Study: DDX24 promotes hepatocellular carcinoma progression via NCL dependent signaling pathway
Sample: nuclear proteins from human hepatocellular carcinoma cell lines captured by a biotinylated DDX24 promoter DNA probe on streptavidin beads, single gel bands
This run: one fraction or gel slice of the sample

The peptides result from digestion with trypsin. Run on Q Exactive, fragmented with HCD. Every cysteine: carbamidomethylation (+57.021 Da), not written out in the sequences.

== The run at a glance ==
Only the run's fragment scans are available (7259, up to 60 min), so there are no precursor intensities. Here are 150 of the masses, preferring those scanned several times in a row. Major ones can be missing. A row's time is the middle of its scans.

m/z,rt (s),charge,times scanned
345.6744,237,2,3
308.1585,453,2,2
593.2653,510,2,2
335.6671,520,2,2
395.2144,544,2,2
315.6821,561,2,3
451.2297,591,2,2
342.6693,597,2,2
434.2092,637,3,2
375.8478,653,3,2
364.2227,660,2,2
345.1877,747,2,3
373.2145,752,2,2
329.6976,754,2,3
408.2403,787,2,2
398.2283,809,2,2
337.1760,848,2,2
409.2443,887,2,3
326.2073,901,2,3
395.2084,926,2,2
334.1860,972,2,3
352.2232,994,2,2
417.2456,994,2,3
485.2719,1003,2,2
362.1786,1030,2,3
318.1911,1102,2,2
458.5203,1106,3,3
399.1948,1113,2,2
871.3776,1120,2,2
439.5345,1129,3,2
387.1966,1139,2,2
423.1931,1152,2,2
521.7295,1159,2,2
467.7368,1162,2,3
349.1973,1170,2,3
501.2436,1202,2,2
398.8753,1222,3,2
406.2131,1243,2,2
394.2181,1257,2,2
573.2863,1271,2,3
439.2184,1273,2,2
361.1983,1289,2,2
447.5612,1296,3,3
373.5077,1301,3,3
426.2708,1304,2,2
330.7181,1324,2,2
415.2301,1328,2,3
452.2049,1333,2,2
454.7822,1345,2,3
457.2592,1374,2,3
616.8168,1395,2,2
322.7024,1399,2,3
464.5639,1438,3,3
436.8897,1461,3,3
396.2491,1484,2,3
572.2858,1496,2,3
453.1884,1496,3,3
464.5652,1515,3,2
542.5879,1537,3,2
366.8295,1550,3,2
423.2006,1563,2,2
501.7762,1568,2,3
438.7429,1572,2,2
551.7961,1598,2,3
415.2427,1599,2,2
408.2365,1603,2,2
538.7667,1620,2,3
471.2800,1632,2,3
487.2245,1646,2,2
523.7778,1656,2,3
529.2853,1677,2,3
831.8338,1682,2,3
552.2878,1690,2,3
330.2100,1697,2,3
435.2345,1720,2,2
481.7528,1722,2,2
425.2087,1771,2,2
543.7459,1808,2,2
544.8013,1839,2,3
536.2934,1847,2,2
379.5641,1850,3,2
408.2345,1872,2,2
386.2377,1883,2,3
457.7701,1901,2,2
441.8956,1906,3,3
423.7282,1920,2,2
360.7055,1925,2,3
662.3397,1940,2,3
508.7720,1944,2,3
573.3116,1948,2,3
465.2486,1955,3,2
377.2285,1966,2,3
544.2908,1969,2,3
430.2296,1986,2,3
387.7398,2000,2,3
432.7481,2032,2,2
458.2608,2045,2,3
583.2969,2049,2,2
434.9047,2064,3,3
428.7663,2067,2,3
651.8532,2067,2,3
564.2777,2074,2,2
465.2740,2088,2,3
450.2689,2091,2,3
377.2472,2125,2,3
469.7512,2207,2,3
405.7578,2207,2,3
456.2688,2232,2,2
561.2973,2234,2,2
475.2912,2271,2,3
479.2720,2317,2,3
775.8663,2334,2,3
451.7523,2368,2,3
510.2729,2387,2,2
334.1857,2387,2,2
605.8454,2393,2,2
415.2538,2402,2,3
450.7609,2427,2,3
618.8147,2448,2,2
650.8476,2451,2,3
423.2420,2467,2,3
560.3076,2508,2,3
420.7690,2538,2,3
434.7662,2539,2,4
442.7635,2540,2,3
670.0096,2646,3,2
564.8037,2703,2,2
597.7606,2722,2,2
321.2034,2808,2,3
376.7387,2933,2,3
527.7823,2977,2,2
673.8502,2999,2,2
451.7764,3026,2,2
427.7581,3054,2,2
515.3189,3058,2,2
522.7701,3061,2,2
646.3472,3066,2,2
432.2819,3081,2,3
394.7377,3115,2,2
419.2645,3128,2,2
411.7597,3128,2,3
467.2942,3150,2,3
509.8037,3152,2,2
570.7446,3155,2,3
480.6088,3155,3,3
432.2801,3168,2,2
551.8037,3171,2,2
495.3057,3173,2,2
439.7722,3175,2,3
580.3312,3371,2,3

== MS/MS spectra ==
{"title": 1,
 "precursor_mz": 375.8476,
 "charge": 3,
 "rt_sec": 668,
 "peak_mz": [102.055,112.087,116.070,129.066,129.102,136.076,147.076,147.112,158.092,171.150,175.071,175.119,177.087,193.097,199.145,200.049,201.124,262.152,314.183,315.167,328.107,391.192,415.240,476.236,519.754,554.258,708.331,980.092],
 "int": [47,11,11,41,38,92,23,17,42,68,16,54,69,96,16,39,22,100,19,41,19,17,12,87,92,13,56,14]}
First choice: SSSRGPYESR
Probability correct: 0.99
Source protein: Hornerin (HRNR, Q86YZ3), a common contaminant
Identified fragments:
175.119: y1
262.152: y2
391.192: y3
554.258: y4
708.331: y6
476.236: y8++
519.754: y9++
175.071: b2
158.092: y1-NH3
147.076: a2
102.055: immonium E
112.087: immonium R-NH3
136.076: immonium Y

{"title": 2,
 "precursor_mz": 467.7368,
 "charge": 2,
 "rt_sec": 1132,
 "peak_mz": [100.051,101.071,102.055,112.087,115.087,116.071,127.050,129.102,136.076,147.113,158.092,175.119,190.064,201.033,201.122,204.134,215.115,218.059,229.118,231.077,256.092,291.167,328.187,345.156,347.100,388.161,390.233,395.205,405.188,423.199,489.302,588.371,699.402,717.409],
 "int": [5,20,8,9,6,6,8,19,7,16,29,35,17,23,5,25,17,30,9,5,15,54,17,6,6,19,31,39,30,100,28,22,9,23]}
First choice: GCEVVVSGK
Probability correct: 0.99
Source protein: Small ribosomal subunit protein uS3 (RPS3, P23396)
Identified fragments:
147.113: y1
204.134: y2
291.167: y3
390.233: y4
489.302: y5
588.371: y6
717.409: y7
218.059: b2
347.100: b3
129.102: y1-H2O
699.402: y7-H2O
190.064: a2
328.187: internal EVV
102.055: immonium E

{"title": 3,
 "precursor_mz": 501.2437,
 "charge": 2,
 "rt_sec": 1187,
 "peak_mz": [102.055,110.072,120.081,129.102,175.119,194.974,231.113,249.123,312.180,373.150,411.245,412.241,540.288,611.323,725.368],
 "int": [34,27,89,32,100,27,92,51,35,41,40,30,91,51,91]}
First choice: EFNAEVHR
Probability correct: 0.99
Source protein: Large ribosomal subunit protein uL18 (RPL5, P46777)
Identified fragments:
175.119: y1
312.180: y2
411.245: y3
540.288: y4
611.323: y5
725.368: y6
373.150: b3-H2O
102.055: a1
249.123: a2
110.072: immonium H
120.081: immonium F

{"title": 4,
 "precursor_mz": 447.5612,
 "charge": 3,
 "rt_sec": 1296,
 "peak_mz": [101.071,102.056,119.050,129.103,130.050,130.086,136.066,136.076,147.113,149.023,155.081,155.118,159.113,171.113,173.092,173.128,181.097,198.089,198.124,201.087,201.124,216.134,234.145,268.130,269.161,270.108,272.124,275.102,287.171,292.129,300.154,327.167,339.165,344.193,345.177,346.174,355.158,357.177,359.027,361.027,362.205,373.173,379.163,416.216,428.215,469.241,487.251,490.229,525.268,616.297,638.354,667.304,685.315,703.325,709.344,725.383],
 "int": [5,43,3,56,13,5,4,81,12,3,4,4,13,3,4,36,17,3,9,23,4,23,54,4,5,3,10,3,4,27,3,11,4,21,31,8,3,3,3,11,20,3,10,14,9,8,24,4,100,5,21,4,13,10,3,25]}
First choice: SKAEAESLYQSK
Probability correct: 0.99
Source protein: Keratin, type II cytoskeletal 1 (KRT1, P04264) (or a close relative), a common contaminant
Identified fragments:
147.113: y1
234.145: y2
362.205: y3
525.268: y4
638.354: y5
725.383: y6
216.134: b2
287.171: b3
416.216: b4
487.251: b5
616.297: b6
703.325: b7
129.103: y1-H2O
130.086: y1-NH3
344.193: y3-H2O
345.177: y3-NH3
173.092: y3-NH3++
198.124: b2-H2O
269.161: b3-H2O
469.241: b5-H2O
685.315: b7-H2O
173.128: internal SL-CO
201.087: internal AE
201.124: internal SL
272.124: internal AEA
292.129: internal YQ
379.163: internal YQS
101.071: immonium Q
102.056: immonium E
136.076: immonium Y

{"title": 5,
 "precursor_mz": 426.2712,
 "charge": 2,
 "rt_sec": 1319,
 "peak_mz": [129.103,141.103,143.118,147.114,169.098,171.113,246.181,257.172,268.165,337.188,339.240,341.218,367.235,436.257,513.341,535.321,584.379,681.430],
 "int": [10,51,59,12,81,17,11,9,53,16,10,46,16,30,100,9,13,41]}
First choice: VAPAPAVVK
Probability correct: 0.99
Source protein: Large ribosomal subunit protein eL8 (RPL7A, P62424)
Identified fragments:
147.114: y1
246.181: y2
513.341: y5
257.172: y5++
584.379: y6
681.430: y7
341.218: y7++
171.113: b2
268.165: b3
436.257: b5
129.103: y1-H2O
143.118: a2
141.103: internal AP-CO
169.098: internal AP
337.188: internal APAP
367.235: internal PAVV
535.321: internal PAPAVV

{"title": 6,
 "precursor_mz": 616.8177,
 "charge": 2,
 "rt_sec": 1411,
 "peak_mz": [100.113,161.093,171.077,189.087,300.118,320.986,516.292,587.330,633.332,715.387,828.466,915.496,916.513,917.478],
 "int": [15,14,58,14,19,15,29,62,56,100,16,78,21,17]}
First choice: STESLQANVQR
Probability correct: 0.99
Source protein: Large ribosomal subunit protein eL13 (RPL13, P26373)
Identified fragments:
516.292: y4
587.330: y5
715.387: y6
828.466: y7
915.496: y8
189.087: b2
171.077: b2-H2O
300.118: b3-H2O
161.093: a2

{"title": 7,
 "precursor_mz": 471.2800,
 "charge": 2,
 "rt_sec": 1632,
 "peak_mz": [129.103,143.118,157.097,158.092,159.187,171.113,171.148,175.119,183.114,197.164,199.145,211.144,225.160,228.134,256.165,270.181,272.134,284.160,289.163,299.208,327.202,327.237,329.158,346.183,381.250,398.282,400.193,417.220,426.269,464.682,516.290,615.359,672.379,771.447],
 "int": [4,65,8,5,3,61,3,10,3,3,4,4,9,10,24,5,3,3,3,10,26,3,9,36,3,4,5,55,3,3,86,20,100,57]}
First choice: AVVGVVAGGGR
Probability correct: 0.99
Source protein: Large ribosomal subunit protein uL2 (RPL8, P62917)
Identified fragments:
175.119: y1
289.163: y3
346.183: y4
417.220: y5
516.290: y6
615.359: y7
672.379: y8
771.447: y9
171.113: b2
270.181: b3
327.202: b4
426.269: b5
158.092: y1-NH3
272.134: y3-NH3
329.158: y4-NH3
400.193: y5-NH3
143.118: a2
299.208: a4
129.103: internal VG-CO
157.097: internal VG
171.148: internal VV-CO
199.145: internal VV
228.134: internal VAG
256.165: internal VVG

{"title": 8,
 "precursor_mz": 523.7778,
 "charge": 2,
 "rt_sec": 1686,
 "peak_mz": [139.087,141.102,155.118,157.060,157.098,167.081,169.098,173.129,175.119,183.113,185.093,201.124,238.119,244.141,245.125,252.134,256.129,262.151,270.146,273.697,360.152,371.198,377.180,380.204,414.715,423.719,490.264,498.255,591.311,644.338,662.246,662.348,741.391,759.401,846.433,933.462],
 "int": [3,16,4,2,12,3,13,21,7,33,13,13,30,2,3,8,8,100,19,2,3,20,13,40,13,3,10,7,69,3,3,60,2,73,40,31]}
First choice: LSSPATLN[+0.9840]SR
Probability correct: 0.99
Source protein: Trypsin (P00761, Sus scrofa), a common contaminant
Identified fragments:
175.119: y1
262.151: y2
377.180: y3
490.264: y4
591.311: y5
662.348: y6
759.401: y7
380.204: y7++
846.433: y8
423.719: y8++
933.462: y9
201.124: b2
244.141: y2-H2O
245.125: y2-NH3
360.152: y3-NH3
644.338: y6-H2O
741.391: y7-H2O
371.198: y7-H2O++
414.715: y8-H2O++
183.113: b2-H2O
270.146: b3-H2O
173.129: a2
141.102: internal PA-CO
157.098: internal SP-CO
167.081: internal SP-H2O
169.098: internal PA
185.093: internal SP
238.119: internal SPA-H2O
256.129: internal SPA
498.255: internal PATLN[+0.9840]

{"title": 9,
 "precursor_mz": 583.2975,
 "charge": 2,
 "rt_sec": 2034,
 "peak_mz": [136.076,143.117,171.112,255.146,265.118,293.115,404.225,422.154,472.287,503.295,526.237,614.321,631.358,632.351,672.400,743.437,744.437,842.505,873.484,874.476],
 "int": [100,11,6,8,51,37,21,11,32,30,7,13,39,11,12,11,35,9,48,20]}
First choice: YEELQVTAGR
Probability correct: 0.99
Source protein: Keratin, type II cytoskeletal 6A (KRT6A, P02538) (or a close relative), a common contaminant
Identified fragments:
404.225: y4
503.295: y5
631.358: y6
744.437: y7
873.484: y8
293.115: b2
422.154: b3
614.321: y6-NH3
265.118: a2
136.076: immonium Y

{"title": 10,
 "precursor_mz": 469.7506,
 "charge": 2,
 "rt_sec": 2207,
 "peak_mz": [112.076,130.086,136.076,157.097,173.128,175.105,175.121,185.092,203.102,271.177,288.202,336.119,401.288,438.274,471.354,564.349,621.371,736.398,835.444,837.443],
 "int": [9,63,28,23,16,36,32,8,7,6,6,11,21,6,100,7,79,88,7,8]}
First choice: TTDGYLLR
Probability correct: 0.99
Source protein: Small ribosomal subunit protein eS1 (RPS3A, P61247)
Identified fragments:
175.121: y1
288.202: y2
401.288: y3
564.349: y4
621.371: y5
736.398: y6
837.443: y7
203.102: b2
271.177: y2-NH3
185.092: b2-H2O
175.105: a2
336.119: internal DGY
136.076: immonium Y

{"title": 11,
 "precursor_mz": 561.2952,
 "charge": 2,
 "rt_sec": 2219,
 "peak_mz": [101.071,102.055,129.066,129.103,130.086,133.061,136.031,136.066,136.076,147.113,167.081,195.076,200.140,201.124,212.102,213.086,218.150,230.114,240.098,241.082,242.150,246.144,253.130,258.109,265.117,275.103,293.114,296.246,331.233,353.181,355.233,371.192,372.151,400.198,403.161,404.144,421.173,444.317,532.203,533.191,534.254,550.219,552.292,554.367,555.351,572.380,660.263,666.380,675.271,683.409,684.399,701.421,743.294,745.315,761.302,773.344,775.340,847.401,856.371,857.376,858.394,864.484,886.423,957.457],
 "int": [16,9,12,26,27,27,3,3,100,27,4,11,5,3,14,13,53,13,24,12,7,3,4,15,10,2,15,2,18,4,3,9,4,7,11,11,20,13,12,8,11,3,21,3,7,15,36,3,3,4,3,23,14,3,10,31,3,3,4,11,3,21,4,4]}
First choice: QEYEQLIAK
Probability correct: 0.99
Source protein: Keratin, type I cytoskeletal 9 (KRT9, P35527) (or a close relative), a common contaminant
Identified fragments:
147.113: y1
218.150: y2
331.233: y3
444.317: y4
572.380: y5
701.421: y6
864.484: y7
258.109: b2
421.173: b3
550.219: b4
129.103: y1-H2O
130.086: y1-NH3
200.140: y2-H2O
201.124: y2-NH3
555.351: y5-NH3
683.409: y6-H2O
684.399: y6-NH3
240.098: b2-H2O
241.082: b2-NH3
403.161: b3-H2O
404.144: b3-NH3
532.203: b4-H2O
533.191: b4-NH3
660.263: b5-H2O
773.344: b6-H2O
886.423: b7-H2O
101.071: a1
230.114: a2
552.292: prec-H2O++
242.150: internal QL
265.117: internal EY-CO
275.103: internal EY-H2O
293.114: internal EY
353.181: internal EQL-H2O
355.233: internal QLI
371.192: internal EQL
534.254: internal YEQL
102.055: immonium E
136.076: immonium Y

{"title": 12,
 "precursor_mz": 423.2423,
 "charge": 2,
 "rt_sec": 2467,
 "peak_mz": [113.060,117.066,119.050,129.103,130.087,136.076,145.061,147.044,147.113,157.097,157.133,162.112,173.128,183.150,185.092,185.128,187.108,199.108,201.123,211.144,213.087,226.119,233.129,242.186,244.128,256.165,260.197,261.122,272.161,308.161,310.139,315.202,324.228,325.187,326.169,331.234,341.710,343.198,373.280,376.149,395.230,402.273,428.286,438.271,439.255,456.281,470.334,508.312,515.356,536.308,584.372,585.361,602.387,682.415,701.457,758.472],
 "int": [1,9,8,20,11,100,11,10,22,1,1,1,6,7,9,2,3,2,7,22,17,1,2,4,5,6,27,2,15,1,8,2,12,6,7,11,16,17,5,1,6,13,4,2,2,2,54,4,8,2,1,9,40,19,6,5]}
First choice: YPDPLIK
Probability correct: 0.99
Source protein: Small ribosomal subunit protein eS4, X isoform (RPS4X, P62701) (or a close relative)
Identified fragments:
147.113: y1
260.197: y2
373.280: y3
470.334: y4
585.361: y5
682.415: y6
341.710: y6++
261.122: b2
376.149: b3
129.103: y1-H2O
130.087: y1-NH3
242.186: y2-H2O
233.129: a2
183.150: internal PL-CO
185.092: internal PD-CO
211.144: internal PL
213.087: internal PD
310.139: internal PDP
324.228: internal PLI
326.169: internal DPL
439.255: internal DPLI
536.308: internal PDPLI
136.076: immonium Y

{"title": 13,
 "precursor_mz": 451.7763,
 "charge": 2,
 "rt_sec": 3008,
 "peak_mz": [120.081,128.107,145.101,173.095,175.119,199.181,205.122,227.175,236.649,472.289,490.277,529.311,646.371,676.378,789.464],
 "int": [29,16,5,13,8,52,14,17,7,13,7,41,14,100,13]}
First choice: LLFGPTVR
Probability correct: 0.99
Source protein: Small ribosomal subunit protein uS2m (MRPS2, Q9Y399)
Identified fragments:
175.119: y1
472.289: y4
236.649: y4++
529.311: y5
676.378: y6
789.464: y7
227.175: b2
199.181: a2
120.081: immonium F

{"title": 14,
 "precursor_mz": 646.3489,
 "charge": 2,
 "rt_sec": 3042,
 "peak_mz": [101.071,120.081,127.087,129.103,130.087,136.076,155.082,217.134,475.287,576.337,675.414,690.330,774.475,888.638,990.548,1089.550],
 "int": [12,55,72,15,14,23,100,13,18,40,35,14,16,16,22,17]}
First choice: GPFTDVVTTNLK
Probability correct: 0.99
Source protein: Vesicle-associated membrane protein-associated protein A (VAPA, Q9P0L0) (or a close relative)
Identified fragments:
475.287: y4
576.337: y5
774.475: y7
990.548: y9
155.082: b2
129.103: y1-H2O
130.087: y1-NH3
127.087: a2
120.081: immonium F

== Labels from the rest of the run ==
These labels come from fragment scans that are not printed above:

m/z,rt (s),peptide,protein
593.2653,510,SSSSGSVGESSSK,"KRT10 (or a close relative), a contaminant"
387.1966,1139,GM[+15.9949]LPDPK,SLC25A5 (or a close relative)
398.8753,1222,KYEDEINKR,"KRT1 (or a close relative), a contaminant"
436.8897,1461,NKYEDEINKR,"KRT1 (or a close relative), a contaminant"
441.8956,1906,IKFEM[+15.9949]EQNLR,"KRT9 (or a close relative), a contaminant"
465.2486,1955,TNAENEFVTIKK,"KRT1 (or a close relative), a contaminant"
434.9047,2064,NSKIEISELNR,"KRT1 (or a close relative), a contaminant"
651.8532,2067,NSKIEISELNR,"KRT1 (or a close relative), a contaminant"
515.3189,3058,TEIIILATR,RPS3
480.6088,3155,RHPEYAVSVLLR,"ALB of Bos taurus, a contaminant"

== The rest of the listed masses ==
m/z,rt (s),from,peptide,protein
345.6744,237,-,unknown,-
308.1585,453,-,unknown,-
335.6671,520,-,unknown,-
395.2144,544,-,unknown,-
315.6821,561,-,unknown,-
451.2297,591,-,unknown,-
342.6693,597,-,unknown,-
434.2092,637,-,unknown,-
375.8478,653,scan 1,SSSRGPYESR,"HRNR, a contaminant"
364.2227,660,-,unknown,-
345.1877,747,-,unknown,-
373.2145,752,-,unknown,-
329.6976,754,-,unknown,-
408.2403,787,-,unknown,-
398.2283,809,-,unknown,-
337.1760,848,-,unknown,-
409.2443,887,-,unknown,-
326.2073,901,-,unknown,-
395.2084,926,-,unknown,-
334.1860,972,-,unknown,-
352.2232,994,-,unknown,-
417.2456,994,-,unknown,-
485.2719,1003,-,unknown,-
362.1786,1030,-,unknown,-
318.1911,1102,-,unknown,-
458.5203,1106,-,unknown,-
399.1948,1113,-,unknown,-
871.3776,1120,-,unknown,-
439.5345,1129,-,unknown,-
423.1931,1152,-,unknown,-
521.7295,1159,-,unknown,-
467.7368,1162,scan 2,GCEVVVSGK,RPS3
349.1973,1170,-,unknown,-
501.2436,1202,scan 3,EFNAEVHR,RPL5
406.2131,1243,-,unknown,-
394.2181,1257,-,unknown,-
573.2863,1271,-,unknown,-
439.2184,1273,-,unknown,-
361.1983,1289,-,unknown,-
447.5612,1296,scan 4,SKAEAESLYQSK,"KRT1 (or a close relative), a contaminant"
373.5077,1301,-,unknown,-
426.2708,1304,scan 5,VAPAPAVVK,RPL7A
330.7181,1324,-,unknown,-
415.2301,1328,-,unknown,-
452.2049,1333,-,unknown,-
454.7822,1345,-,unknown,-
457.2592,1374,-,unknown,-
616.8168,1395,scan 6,STESLQANVQR,RPL13
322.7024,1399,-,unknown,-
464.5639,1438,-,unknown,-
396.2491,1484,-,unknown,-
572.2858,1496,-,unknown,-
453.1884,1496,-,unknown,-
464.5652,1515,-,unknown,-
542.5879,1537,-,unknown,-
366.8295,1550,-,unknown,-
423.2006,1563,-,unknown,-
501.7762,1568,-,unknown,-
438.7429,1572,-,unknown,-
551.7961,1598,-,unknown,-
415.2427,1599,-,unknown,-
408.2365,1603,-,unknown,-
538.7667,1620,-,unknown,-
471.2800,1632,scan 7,AVVGVVAGGGR,RPL8
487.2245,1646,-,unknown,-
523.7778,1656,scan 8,LSSPATLN[+0.9840]SR,"Trypsin (P00761) of Sus scrofa, a contaminant"
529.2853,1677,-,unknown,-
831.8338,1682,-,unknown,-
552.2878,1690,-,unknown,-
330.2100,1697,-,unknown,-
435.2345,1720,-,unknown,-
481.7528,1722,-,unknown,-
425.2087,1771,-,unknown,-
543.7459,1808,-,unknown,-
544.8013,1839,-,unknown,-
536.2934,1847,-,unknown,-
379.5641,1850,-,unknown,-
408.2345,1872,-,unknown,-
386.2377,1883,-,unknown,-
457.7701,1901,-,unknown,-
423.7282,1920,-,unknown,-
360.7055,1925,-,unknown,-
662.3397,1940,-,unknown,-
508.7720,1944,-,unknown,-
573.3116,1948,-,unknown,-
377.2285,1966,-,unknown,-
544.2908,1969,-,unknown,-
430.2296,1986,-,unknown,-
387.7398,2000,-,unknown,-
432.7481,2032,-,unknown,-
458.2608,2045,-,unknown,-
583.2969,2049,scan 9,YEELQVTAGR,"KRT6A (or a close relative), a contaminant"
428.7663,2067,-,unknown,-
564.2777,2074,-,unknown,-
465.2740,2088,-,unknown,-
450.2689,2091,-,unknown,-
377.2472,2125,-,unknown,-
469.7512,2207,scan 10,TTDGYLLR,RPS3A
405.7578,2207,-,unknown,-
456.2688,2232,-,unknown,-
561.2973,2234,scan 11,QEYEQLIAK,"KRT9 (or a close relative), a contaminant"
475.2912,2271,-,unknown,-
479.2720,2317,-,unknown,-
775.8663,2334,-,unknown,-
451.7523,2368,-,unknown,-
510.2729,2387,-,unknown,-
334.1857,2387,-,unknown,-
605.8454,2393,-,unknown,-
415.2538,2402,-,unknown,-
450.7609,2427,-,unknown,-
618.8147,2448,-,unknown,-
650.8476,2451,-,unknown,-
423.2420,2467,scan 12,YPDPLIK,RPS4X (or a close relative)
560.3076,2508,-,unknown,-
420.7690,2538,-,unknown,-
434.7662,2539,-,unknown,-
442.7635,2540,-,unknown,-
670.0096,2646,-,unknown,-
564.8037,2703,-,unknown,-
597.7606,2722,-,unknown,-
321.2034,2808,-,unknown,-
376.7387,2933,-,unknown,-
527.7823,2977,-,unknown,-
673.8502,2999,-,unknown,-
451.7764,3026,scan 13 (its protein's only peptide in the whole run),LLFGPTVR,MRPS2 (rests on one peptide)
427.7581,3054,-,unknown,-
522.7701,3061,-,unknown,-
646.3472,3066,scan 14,GPFTDVVTTNLK,VAPA (or a close relative)
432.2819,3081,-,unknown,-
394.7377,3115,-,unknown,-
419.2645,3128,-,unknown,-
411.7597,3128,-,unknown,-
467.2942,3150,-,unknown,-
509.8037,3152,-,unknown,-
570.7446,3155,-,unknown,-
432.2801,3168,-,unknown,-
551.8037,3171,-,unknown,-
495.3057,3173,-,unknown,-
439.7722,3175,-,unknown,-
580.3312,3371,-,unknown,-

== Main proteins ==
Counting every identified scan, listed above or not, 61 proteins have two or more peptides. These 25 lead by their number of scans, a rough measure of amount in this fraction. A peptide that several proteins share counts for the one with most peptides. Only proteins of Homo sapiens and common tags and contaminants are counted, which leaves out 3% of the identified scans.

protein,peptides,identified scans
"Keratin, type II cytoskeletal 1 (KRT1, P04264), a common contaminant",25,46
"Keratin, type I cytoskeletal 10 (KRT10, P13645), a common contaminant",23,33
"Keratin, type I cytoskeletal 9 (KRT9, P35527), a common contaminant",19,30
"Keratin, type II cytoskeletal 2 epidermal (KRT2, P35908), a common contaminant",19,24
"Trypsin (P00761, Sus scrofa), a common contaminant",4,21
"Hornerin (HRNR, Q86YZ3), a common contaminant",15,17
"ADP/ATP translocase 2 (SLC25A5, P05141)",8,10
"Small ribosomal subunit protein uS3 (RPS3, P23396)",8,10
"Small ribosomal subunit protein eS1 (RPS3A, P61247)",7,9
"Small ribosomal subunit protein eS4, X isoform (RPS4X, P62701)",7,8
"Albumin (ALB, P02769, Bos taurus), a common contaminant",5,8
"Leucine-rich repeat-containing protein 59 (LRRC59, Q96AG4)",7,7
"Large ribosomal subunit protein uL10 (RPLP0, P05388)",7,7
"Albumin (ALB, P02768)",4,7
"Glutathione S-transferase class-mu 26 kDa isozyme (P08515, Schistosoma japonicum)",4,7
"Keratin, type II cytoskeletal 5 (KRT5, P13647), a common contaminant",6,6
"Large ribosomal subunit protein uL18 (RPL5, P46777)",6,6
"Tropomyosin beta chain (TPM2, P07951)",6,6
"Large ribosomal subunit protein uL2 (RPL8, P62917)",4,6
"Small ribosomal subunit protein eS6 (RPS6, P62753)",5,5
"Keratin, type I cytoskeletal 14 (KRT14, P02533), a common contaminant",5,5
"Large ribosomal subunit protein eL8 (RPL7A, P62424)",5,5
"Serine/arginine-rich splicing factor 1 (SRSF1, Q07955)",5,5
"Dermcidin (DCD, P81605), a common contaminant",5,5
"Large ribosomal subunit protein eL13 (RPL13, P26373)",5,5